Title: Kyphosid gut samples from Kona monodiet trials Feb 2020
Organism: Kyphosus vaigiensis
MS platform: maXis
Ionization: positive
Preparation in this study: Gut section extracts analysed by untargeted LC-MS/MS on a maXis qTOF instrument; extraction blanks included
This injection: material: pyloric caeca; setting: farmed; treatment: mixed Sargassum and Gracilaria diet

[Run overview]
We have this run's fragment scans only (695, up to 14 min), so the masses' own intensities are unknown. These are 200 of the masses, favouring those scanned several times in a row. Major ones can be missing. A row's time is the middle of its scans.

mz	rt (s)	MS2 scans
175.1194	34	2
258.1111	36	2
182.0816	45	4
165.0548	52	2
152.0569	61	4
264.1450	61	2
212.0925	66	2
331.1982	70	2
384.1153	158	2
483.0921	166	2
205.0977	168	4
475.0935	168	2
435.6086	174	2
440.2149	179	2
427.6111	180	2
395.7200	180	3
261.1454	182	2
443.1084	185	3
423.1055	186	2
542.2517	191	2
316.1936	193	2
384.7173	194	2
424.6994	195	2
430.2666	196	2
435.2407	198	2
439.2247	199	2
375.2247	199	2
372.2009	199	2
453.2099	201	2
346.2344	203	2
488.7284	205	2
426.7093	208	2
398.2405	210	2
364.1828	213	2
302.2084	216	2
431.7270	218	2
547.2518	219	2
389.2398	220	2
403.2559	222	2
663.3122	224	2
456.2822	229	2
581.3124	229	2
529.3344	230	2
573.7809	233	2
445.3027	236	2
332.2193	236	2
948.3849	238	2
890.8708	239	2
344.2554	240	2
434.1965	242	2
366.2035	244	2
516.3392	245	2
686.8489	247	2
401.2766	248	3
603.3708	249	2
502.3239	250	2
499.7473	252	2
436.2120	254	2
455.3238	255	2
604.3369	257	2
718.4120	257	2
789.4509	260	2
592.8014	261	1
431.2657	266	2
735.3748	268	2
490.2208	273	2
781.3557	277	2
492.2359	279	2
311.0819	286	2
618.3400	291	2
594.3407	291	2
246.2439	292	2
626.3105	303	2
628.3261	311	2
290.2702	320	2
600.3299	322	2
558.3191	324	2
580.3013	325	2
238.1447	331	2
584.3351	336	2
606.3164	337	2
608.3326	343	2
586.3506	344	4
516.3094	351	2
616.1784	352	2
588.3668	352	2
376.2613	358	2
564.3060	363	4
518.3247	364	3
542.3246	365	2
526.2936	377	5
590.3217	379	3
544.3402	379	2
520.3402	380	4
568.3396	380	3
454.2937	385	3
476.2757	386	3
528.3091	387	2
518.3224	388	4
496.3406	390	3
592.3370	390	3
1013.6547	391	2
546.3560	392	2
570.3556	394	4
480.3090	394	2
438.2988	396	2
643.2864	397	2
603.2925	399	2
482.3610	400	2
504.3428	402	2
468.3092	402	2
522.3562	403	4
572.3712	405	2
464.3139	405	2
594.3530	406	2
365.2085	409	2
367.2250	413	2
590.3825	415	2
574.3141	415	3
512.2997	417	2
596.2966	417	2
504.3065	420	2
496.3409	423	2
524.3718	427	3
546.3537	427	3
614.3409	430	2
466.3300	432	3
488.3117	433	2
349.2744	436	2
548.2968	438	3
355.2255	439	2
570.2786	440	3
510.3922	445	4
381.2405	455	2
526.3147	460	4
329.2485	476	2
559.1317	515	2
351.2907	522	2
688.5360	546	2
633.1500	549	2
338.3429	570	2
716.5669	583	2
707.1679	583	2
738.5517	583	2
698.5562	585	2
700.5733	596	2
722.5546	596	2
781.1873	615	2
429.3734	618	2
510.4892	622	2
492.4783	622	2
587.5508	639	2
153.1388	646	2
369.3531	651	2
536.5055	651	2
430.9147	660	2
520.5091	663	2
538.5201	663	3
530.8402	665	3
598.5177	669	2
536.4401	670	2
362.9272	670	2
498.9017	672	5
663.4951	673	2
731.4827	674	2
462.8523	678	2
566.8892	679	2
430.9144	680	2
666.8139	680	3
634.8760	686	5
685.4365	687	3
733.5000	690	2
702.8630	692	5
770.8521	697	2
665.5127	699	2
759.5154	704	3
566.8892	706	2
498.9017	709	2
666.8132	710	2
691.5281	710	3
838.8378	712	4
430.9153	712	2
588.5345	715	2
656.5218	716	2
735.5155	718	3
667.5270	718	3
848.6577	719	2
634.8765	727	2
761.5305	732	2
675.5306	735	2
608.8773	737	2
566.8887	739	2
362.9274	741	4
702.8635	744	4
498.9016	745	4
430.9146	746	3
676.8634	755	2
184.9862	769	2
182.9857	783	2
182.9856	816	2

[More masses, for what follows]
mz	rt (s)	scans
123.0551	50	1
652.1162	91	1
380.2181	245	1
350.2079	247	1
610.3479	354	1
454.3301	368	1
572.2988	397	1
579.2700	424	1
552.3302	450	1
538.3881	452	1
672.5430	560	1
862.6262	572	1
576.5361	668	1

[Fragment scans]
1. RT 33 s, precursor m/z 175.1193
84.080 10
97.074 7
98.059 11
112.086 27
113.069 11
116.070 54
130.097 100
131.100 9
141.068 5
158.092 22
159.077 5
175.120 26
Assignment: Likely Arginine, NC(N)=NCCCC(N)C(=O)O (C6H14N4O2, [M+H]+).
Candidates for C6H14N4O2 [M+H]+, with the chance of each:
  Arginine, NC(N)=NCCCC(N)C(=O)O 90%
  not listed 10%
Assigned peaks:
  175.120 C6H15N4O2+ precursor
  158.092 C6H12N3O2+
  130.097 C5H12N3O+
  116.070 C5H10NO2+ (piece *CCCC(N)C(=O)O)
  112.086 C5H10N3+
  84.080 C5H10N+

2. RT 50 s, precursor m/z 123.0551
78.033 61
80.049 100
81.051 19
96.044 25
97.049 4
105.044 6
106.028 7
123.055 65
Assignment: C6H6N2O, seen as [M+H]+; assigned to Nicotinamide, NC(=O)c1cccnc1. Likely class: Pyridines and derivatives.
Candidates for C6H6N2O [M+H]+, with the chance of each:
  Nicotinamide, NC(=O)c1cccnc1 91%
  not listed 9%
Assigned peaks:
  123.055 C6H7N2O+ precursor
  106.028 C6H4NO+
  105.044 C6H5N2+
  96.044 C5H6NO+
  80.049 C5H6N+
  78.033 C5H4N+

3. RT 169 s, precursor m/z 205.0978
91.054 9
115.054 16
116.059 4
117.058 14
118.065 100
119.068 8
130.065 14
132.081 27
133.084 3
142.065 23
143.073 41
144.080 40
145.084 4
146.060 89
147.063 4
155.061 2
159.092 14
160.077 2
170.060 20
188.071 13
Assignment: Level 2: Tryptophan | C11H12N2O2 | [M+H]+ | O=C(O)C(N)Cc1c[nH]c2ccccc12. Compound class: Indoles and derivatives.
Assigned peaks:
  170.060 C11H8NO+
  159.092 C10H11N2+ tryptophan immonium
  146.060 C9H8NO+
  144.080 C10H10N+
  143.073 C10H9N+•
  142.065 C10H8N+
  132.081 C9H10N+ (piece *Cc1c[nH]c2ccccc12)
  130.065 C9H8N+ indolylmethyl (quinolinium)
  118.065 C8H8N+ (piece *c1c[nH]c2ccccc12)
  115.054 C9H7+
  91.054 C7H7+

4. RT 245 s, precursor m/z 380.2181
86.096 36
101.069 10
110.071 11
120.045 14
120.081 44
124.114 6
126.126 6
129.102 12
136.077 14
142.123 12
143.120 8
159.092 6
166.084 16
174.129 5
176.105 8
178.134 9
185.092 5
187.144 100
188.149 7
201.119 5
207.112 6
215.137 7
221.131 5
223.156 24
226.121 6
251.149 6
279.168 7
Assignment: [M+H]+ of C19H29N3O5; a weak lead is Thr-Ile-Phe, CCC(C)C(NC(=O)C(N)C(C)O)C(=O)NC(Cc1ccccc1)C(=O)O or something close to it. Likely class: Polypeptides.
Candidates for C19H29N3O5 [M+H]+, with the chance of each:
  Thr-Ile-Phe, CCC(C)C(NC(=O)C(N)C(C)O)C(=O)NC(Cc1ccccc1)C(=O)O 8%
  Ile-Thr-Phe, CCC(C)C(N)C(=O)NC(C(=O)NC(Cc1ccccc1)C(=O)O)C(C)O 5%
  Leu-Thr-Phe, CC(C)CC(N)C(=O)NC(C(=O)NC(Cc1ccccc1)C(=O)O)C(C)O 4%
  Thr-Leu-Phe, CC(C)CC(NC(=O)C(N)C(C)O)C(=O)NC(Cc1ccccc1)C(=O)O 4%
  not listed 79%
Assigned peaks:
  223.156 C13H21NO2+•
  215.137 C10H19N2O3+
  207.112 C11H15N2O2+
  187.144 C9H19N2O2+
  185.092 C8H13N2O3+
  178.134 C10H16N3+
  142.123 C8H16NO+
  129.102 C6H13N2O+
  120.081 C8H10N+
  120.045 C7H6NO+
  110.071 C5H8N3+
  86.096 C5H12N+

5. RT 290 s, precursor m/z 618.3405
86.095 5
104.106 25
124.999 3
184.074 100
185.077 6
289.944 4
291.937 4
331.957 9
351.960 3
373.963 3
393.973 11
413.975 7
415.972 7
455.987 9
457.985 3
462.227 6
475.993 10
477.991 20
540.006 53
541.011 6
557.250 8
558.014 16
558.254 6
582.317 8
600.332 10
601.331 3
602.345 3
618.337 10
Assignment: Probably PC 22:4;O2, C30H52NO10P, as [M+H]+.
Assigned peaks:
  618.337 C30H53NO10P+ precursor
  582.317 C30H49NO8P+
  184.074 C5H15NO4P+
  104.106 C5H14NO+
  86.095 C5H12N+

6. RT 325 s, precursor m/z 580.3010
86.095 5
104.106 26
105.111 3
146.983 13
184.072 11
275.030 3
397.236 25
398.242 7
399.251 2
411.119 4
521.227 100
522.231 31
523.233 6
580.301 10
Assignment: Tentatively the lipid LPC 20:5;O (C28H48NO8P, [M+Na]+).
Assigned peaks:
  580.301 C28H48NNaO8P+ precursor
  521.227 C25H39NaO8P+
  398.242 C19H38NNaO4P+
  104.106 C5H14NO+

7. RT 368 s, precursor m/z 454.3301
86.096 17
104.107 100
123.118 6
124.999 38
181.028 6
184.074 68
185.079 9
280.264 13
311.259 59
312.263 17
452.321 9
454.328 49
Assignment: Probably LPC O-14:0, C22H48NO6P, as [M+H]+.

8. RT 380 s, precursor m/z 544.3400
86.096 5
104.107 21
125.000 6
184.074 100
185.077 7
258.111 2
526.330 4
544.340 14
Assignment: Fragments are those of a lysophosphatidylcholine. Mass fits LPC 20:4, C28H50NO7P, as [M+H]+. Double-bond position and branching are not determined.
Assigned peaks:
  544.340 C28H51NO7P+ precursor
  184.074 C5H15NO4P+
  125.000 C2H6O4P+
  104.107 C5H14NO+
  86.096 C5H12N+

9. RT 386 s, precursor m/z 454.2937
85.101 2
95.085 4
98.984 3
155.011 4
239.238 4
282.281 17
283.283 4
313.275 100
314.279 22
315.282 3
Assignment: Fragments are those of a lysophosphatidylethanolamine. Mass fits LPE 16:0, C21H44NO7P, as [M+H]+. Branching and the place of the chain on the backbone are not determined.
Assigned peaks:
  155.011 C3H8O5P+

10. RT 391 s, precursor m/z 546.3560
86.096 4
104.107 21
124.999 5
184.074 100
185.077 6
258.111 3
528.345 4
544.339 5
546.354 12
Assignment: Lipid: LPC 20:3 (C28H52NO7P, [M+H]+). Double-bond position and branching are not determined.
Assigned peaks:
  546.354 C28H53NO7P+ precursor
  124.999 C2H6O4P+
  104.107 C5H14NO+
  86.096 C5H12N+

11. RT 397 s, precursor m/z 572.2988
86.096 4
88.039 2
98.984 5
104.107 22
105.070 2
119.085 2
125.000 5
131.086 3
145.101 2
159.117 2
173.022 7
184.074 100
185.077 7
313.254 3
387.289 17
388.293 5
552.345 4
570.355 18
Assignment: Tentatively the lipid LPS 22:5 (C28H46NO9P, [M+H]+).
Assigned peaks:
  387.289 C25H39O3+
  184.074 C5H15NO4P+
  125.000 C2H6O4P+
  104.107 C5H14NO+
  98.984 H4O4P+

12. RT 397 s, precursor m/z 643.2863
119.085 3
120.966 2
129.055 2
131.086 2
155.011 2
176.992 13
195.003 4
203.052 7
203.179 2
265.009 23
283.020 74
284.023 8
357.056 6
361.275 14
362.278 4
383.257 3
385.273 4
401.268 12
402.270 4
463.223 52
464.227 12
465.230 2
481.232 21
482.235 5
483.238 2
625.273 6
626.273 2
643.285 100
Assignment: Tentatively the lipid LPI 20:4 (C29H49O12P, [M+Na]+).
Assigned peaks:
  643.285 C29H49NaO12P+ precursor
  625.273 C29H47NaO11P+
  481.232 C23H39NaO7P+
  463.223 C23H37NaO6P+
  401.268 C25H37O4+
  385.273 C25H37O3+
  203.052 C6H12NaO6+
  195.003 C3H9NaO6P+
  176.992 C3H7NaO5P+

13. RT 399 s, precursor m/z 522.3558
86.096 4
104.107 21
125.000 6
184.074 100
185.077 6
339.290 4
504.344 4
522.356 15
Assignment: Lipid: LPC 18:1 (C26H52NO7P, [M+H]+). The chain is known only by its carbons and double bonds.
Assigned peaks:
  522.356 C26H53NO7P+ precursor
  504.344 C26H51NO6P+
  184.074 C5H15NO4P+
  125.000 C2H6O4P+
  104.107 C5H14NO+
  86.096 C5H12N+

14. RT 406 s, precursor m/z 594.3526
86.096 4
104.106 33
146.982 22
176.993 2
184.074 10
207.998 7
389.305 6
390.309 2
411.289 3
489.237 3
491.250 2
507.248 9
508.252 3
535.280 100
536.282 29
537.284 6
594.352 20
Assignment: Tentatively the lipid LPC 22:4 (C30H54NO7P, [M+Na]+).
Assigned peaks:
  594.352 C30H54NNaO7P+ precursor
  535.280 C27H45NaO7P+
  507.248 C25H41NaO7P+
  389.305 C25H41O3+
  207.998 C3H8NNaO6P+
  146.982 C2H5NaO4P+
  104.106 C5H14NO+

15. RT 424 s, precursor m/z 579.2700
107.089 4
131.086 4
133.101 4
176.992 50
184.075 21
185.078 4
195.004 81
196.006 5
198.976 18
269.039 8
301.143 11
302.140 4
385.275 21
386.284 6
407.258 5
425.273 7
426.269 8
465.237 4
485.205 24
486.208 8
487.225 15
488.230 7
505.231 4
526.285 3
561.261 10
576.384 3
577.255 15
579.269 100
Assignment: Tentatively the lipid LPG 22:6 (C28H45O9P, [M+Na]+). A better scan would help confirm this.
Assigned peaks:
  579.269 C28H45NaO9P+ precursor
  487.225 C27H36O6P+
  407.258 C27H35O3+
  301.143 C18H21O4+
  269.039 C6H15NaO8P+
  198.976 C5H5NaO5P+
  176.992 C3H7NaO5P+
  133.101 C10H13+
  131.086 C10H11+

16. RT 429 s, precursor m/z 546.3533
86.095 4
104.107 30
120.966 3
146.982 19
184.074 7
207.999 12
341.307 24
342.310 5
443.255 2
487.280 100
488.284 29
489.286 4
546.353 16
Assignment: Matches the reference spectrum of LPC 18:0: C26H54NO7P, ion [M+Na]+.
Assigned peaks:
  546.353 C26H54NNaO7P+ precursor
  487.280 C23H45NaO7P+
  341.307 C24H39N+•
  146.982 C2H5NaO4P+
  104.107 C5H14NO+

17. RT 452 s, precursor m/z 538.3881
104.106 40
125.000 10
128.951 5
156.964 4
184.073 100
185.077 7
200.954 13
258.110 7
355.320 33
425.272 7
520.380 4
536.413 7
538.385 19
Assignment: [M+H]+ of LPC 19:0, C27H56NO7P (rule-based lipid annotation).
Assigned peaks:
  538.385 C27H57NO7P+ precursor
  355.320 C22H43O3+
  258.110 C8H21NO6P+
  184.073 C5H15NO4P+
  125.000 C2H6O4P+
  104.106 C5H14NO+

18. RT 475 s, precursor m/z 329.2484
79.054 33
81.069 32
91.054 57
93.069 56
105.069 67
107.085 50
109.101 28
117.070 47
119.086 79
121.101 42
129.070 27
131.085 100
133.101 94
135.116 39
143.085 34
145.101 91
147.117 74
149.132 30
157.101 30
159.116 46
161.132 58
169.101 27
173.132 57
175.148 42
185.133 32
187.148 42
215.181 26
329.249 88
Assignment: C22H32O2, seen as [M+H]+: FA 22:6. Belongs to fatty acid.
Assigned peaks:
  329.249 C22H33O2+ precursor
  187.148 C14H19+
  185.133 C14H17+
  175.148 C13H19+
  173.132 C13H17+
  169.101 C13H13+
  161.132 C12H17+
  159.116 C12H15+
  157.101 C12H13+
  149.132 C11H17+
  147.117 C11H15+
  145.101 C11H13+
  143.085 C11H11+
  135.116 C10H15+
  133.101 C10H13+
  131.085 C10H11+
  129.070 C10H9+
  121.101 C9H13+
  119.086 C9H11+
  117.070 C9H9+
  109.101 C8H13+
  107.085 C8H11+
  105.069 C8H9+
  93.069 C7H9+
  91.054 C7H7+
  81.069 C6H9+
  79.054 C6H7+

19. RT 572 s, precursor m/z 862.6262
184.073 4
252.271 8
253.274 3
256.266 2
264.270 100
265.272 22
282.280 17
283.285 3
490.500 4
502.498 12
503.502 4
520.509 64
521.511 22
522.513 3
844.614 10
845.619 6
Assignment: [M+H]+ of Hex2Cer 18:1;O2/16:0, C46H87NO13; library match, given at the level the spectrum supports. (dihexosylceramide).
Assigned peaks:
  844.614 C46H86NO12+
  520.509 C34H66NO2+
  502.498 C34H64NO+

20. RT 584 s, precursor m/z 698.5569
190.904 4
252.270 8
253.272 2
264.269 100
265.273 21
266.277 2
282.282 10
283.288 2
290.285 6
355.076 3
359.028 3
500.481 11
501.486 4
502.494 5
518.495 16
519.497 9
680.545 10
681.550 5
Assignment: [M+H]+ of HexCer 18:1;O2/16:1, C40H75NO8 (rule-based lipid annotation). Double-bond positions are not determined.
Assigned peaks:
  680.545 C40H74NO7+
  500.481 C34H62NO+
  290.285 C20H36N+
  264.269 C18H34N+

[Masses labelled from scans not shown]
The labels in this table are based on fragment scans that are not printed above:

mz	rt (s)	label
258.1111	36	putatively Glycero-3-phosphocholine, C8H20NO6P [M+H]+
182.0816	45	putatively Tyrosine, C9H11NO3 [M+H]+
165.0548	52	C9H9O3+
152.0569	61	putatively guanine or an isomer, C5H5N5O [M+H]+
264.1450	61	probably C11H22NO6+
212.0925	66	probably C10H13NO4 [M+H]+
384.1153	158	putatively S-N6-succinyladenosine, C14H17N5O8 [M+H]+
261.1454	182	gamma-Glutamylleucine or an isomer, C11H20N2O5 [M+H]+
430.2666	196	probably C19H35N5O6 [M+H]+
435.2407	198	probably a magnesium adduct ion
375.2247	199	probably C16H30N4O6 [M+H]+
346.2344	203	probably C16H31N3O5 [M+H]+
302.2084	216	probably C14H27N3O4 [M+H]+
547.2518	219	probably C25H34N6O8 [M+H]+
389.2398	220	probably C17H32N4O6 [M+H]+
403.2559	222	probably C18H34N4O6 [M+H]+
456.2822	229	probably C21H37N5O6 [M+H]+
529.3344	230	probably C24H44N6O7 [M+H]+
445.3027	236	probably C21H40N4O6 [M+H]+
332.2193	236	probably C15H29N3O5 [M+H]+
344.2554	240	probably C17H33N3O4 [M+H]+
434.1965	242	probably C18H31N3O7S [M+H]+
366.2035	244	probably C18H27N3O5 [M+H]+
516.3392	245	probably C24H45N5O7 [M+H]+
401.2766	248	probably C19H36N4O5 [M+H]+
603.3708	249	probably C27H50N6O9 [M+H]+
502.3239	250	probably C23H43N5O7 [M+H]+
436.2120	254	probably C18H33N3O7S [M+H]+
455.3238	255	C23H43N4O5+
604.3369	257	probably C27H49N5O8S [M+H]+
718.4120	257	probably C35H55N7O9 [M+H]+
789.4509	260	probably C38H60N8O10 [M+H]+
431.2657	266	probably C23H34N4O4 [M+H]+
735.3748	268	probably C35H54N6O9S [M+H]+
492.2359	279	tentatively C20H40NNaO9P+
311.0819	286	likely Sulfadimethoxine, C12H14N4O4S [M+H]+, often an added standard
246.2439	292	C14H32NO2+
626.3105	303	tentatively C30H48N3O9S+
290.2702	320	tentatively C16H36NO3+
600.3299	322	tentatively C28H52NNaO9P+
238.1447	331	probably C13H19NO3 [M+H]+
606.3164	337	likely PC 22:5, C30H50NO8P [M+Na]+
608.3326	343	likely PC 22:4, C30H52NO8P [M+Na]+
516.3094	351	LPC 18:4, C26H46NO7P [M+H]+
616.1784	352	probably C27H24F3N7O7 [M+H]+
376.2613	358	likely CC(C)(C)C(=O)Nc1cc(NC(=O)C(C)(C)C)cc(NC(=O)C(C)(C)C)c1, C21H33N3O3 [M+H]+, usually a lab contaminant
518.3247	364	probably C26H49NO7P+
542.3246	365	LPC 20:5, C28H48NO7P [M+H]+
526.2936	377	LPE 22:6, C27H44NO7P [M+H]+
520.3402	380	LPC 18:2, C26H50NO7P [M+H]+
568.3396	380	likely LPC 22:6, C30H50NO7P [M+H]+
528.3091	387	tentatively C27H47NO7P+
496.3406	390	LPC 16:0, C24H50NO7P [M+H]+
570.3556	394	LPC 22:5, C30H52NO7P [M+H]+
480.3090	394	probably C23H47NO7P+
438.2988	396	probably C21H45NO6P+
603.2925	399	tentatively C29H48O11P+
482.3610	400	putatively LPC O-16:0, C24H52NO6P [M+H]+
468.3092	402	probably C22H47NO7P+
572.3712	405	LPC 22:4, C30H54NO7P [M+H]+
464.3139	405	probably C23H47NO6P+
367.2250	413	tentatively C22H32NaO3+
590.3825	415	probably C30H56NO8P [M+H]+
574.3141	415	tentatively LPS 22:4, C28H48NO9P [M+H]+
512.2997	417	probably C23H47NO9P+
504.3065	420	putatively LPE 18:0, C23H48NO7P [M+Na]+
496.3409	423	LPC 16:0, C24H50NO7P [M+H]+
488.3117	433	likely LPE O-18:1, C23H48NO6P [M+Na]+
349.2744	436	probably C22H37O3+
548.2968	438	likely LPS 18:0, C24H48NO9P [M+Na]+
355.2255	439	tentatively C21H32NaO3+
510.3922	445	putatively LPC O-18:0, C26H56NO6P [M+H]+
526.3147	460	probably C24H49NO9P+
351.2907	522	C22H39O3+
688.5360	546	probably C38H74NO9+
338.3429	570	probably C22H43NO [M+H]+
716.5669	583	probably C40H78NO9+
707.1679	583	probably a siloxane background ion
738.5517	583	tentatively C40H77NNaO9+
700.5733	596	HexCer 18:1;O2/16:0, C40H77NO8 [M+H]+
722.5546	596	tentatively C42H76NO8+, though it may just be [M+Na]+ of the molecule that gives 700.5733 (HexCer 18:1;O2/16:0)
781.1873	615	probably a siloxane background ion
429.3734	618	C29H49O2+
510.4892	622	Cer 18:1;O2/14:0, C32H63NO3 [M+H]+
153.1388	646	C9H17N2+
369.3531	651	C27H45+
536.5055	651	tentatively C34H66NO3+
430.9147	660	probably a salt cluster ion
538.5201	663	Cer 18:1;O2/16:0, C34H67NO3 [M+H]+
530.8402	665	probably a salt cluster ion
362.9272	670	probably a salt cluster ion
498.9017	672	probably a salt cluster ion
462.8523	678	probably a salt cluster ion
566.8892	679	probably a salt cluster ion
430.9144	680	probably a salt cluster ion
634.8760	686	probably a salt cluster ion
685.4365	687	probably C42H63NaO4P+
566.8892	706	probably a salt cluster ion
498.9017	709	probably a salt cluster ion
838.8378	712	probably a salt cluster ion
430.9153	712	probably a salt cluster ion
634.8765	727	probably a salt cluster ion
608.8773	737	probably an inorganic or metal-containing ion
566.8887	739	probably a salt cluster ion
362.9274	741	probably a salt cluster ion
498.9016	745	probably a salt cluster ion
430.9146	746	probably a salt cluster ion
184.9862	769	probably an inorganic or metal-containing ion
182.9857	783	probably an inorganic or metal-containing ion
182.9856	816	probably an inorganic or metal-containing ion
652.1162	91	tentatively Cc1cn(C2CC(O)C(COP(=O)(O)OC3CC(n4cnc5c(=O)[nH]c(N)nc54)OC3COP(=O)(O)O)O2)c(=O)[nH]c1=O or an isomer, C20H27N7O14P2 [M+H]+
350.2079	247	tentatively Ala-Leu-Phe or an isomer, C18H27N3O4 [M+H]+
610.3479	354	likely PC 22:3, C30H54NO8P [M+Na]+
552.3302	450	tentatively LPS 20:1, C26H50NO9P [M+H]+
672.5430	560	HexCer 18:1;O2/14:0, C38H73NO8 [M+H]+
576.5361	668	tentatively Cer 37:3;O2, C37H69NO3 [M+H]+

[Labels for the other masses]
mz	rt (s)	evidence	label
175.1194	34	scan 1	likely Arginine, C6H14N4O2 [M+H]+
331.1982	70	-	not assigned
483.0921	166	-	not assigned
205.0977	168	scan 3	putatively Tryptophan, C11H12N2O2 [M+H]+
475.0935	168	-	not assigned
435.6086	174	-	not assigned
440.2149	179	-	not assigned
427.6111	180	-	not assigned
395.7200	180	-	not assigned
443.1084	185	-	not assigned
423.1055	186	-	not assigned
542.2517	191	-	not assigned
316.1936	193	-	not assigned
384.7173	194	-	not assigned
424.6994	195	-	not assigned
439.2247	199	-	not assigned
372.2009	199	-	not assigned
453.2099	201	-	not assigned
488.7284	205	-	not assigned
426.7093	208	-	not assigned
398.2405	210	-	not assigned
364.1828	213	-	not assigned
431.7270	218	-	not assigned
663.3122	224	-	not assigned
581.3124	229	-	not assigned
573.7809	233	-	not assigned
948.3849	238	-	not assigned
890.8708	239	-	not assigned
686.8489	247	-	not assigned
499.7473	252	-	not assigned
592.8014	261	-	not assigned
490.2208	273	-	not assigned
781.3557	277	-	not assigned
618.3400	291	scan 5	likely PC 22:4;O2, C30H52NO10P [M+H]+
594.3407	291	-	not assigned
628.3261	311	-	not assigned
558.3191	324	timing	probably [M+H]+ of the molecule that gives 580.3013 (tentatively LPC 20:5;O)
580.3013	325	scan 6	tentatively LPC 20:5;O, C28H48NO8P [M+Na]+
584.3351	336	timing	probably [M+H]+ of the molecule that gives 606.3164 (likely PC 22:5)
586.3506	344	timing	probably [M+H]+ of the molecule that gives 608.3326 (likely PC 22:4)
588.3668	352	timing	probably [M+H]+ of the molecule that gives 610.3479 (likely PC 22:3)
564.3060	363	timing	probably [M+Na]+ of the molecule that gives 542.3246 (LPC 20:5)
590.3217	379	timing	probably [M+Na]+ of the molecule that gives 568.3396 (likely LPC 22:6)
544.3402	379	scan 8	LPC 20:4, C28H50NO7P [M+H]+
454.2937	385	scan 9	LPE 16:0, C21H44NO7P [M+H]+
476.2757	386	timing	probably [M+Na]+ of the molecule that gives 454.2937 (LPE 16:0)
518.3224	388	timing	probably [M+Na]+ of the molecule that gives 496.3406 (LPC 16:0)
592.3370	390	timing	probably [M+Na]+ of the molecule that gives 570.3556 (LPC 22:5)
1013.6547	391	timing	probably [2M+Na]+ of the molecule that gives 496.3406 (LPC 16:0)
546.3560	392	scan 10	LPC 20:3, C28H52NO7P [M+H]+
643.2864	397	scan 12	tentatively LPI 20:4, C29H49O12P [M+Na]+
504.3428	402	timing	probably [M+Na]+ of the molecule that gives 482.3610 (putatively LPC O-16:0)
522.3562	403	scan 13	LPC 18:1, C26H52NO7P [M+H]+
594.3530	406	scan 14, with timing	probably [M+Na]+ of the molecule that gives 572.3712 (LPC 22:4)
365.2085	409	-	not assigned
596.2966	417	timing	probably [M+Na]+ of the molecule that gives 574.3141 (tentatively LPS 22:4)
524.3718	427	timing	probably [M+H]+ of the molecule that gives 546.3537 (putatively LPC 18:0)
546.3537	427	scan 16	putatively LPC 18:0, C26H54NO7P [M+Na]+
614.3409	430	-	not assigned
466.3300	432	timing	probably [M+H]+ of the molecule that gives 488.3117 (likely LPE O-18:1)
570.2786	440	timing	probably [M+2Na-H]+ of the molecule that gives 548.2968 (likely LPS 18:0)
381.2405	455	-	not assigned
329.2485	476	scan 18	putatively FA 22:6, C22H32O2 [M+H]+
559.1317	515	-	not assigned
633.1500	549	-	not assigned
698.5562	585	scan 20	HexCer 18:1;O2/16:1, C40H75NO8 [M+H]+
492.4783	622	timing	probably [M+H-H2O]+ of the molecule that gives 510.4892 (Cer 18:1;O2/14:0)
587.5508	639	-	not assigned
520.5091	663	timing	probably [M+H-H2O]+ of the molecule that gives 538.5201 (Cer 18:1;O2/16:0)
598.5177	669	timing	probably [M+Na]+ of the molecule that gives 576.5361 (tentatively Cer 37:3;O2)
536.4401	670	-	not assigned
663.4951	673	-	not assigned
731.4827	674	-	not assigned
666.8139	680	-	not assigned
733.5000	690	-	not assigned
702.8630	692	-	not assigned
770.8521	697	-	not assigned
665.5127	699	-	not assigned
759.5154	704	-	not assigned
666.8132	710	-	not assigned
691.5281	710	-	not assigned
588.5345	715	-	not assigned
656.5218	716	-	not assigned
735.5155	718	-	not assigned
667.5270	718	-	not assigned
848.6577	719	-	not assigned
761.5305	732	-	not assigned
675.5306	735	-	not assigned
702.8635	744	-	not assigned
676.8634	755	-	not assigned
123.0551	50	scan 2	Nicotinamide, C6H6N2O [M+H]+
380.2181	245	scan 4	tentatively Thr-Ile-Phe or an isomer, C19H29N3O5 [M+H]+
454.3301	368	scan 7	likely LPC O-14:0, C22H48NO6P [M+H]+
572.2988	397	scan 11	tentatively LPS 22:5, C28H46NO9P [M+H]+
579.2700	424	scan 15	tentatively LPG 22:6, C28H45O9P [M+Na]+
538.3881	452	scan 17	LPC 19:0, C27H56NO7P [M+H]+
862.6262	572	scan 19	putatively Hex2Cer 18:1;O2/16:0, C46H87NO13 [M+H]+

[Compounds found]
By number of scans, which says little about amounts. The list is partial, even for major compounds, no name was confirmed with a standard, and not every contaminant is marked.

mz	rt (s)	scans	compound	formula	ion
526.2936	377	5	LPE 22:6	C27H44NO7P	[M+H]+
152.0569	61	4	putatively guanine or an isomer	C5H5N5O	[M+H]+
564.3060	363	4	LPC 20:5	C28H48NO7P	probably [M+Na]+
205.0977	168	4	putatively Tryptophan	C11H12N2O2	[M+H]+
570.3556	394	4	LPC 22:5	C30H52NO7P	[M+H]+
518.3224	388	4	LPC 16:0	C24H50NO7P	probably [M+Na]+
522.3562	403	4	LPC 18:1	C26H52NO7P	[M+H]+
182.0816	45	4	putatively Tyrosine	C9H11NO3	[M+H]+
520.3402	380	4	LPC 18:2	C26H50NO7P	[M+H]+
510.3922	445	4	putatively LPC O-18:0	C26H56NO6P	[M+H]+
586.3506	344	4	likely PC 22:4	C30H52NO8P	probably [M+H]+
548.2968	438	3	likely LPS 18:0	C24H48NO9P	[M+Na]+
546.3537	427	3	putatively LPC 18:0	C26H54NO7P	[M+Na]+
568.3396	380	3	likely LPC 22:6	C30H50NO7P	[M+H]+
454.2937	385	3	LPE 16:0	C21H44NO7P	[M+H]+
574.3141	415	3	tentatively LPS 22:4	C28H48NO9P	[M+H]+
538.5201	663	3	Cer 18:1;O2/16:0	C34H67NO3	[M+H]+
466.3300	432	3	likely LPE O-18:1	C23H48NO6P	probably [M+H]+
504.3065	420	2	putatively LPE 18:0	C23H48NO7P	[M+Na]+
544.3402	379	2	LPC 20:4	C28H50NO7P	[M+H]+
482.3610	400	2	putatively LPC O-16:0	C24H52NO6P	[M+H]+
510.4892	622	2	Cer 18:1;O2/14:0	C32H63NO3	[M+H]+
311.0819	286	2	likely Sulfadimethoxine, often an added standard	C12H14N4O4S	[M+H]+
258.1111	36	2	putatively Glycero-3-phosphocholine	C8H20NO6P	[M+H]+
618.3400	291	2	likely PC 22:4;O2	C30H52NO10P	[M+H]+
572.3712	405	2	LPC 22:4	C30H54NO7P	[M+H]+
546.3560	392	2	LPC 20:3	C28H52NO7P	[M+H]+
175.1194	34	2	likely Arginine	C6H14N4O2	[M+H]+
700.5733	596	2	HexCer 18:1;O2/16:0	C40H77NO8	[M+H]+
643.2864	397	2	tentatively LPI 20:4	C29H49O12P	[M+Na]+
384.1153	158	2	putatively S-N6-succinyladenosine	C14H17N5O8	[M+H]+
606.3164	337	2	likely PC 22:5	C30H50NO8P	[M+Na]+
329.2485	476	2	putatively FA 22:6	C22H32O2	[M+H]+
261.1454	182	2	gamma-Glutamylleucine or an isomer	C11H20N2O5	[M+H]+
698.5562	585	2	HexCer 18:1;O2/16:1	C40H75NO8	[M+H]+
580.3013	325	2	tentatively LPC 20:5;O	C28H48NO8P	[M+Na]+
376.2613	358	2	likely CC(C)(C)C(=O)Nc1cc(NC(=O)C(C)(C)C)cc(NC(=O)C(C)(C)C)c1, usually a lab contaminant	C21H33N3O3	[M+H]+
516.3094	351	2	LPC 18:4	C26H46NO7P	[M+H]+
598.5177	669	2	tentatively Cer 37:3;O2	C37H69NO3	probably [M+Na]+
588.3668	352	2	likely PC 22:3	C30H54NO8P	probably [M+H]+
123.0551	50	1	Nicotinamide	C6H6N2O	[M+H]+
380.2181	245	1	tentatively Thr-Ile-Phe or an isomer	C19H29N3O5	[M+H]+
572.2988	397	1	tentatively LPS 22:5	C28H46NO9P	[M+H]+
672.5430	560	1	HexCer 18:1;O2/14:0	C38H73NO8	[M+H]+
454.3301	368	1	likely LPC O-14:0	C22H48NO6P	[M+H]+
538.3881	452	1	LPC 19:0	C27H56NO7P	[M+H]+
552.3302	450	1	tentatively LPS 20:1	C26H50NO9P	[M+H]+
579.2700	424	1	tentatively LPG 22:6	C28H45O9P	[M+Na]+
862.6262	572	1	putatively Hex2Cer 18:1;O2/16:0	C46H87NO13	[M+H]+
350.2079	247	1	tentatively Ala-Leu-Phe or an isomer	C18H27N3O4	[M+H]+
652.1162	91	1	tentatively Cc1cn(C2CC(O)C(COP(=O)(O)OC3CC(n4cnc5c(=O)[nH]c(N)nc54)OC3COP(=O)(O)O)O2)c(=O)[nH]c1=O or an isomer	C20H27N7O14P2	[M+H]+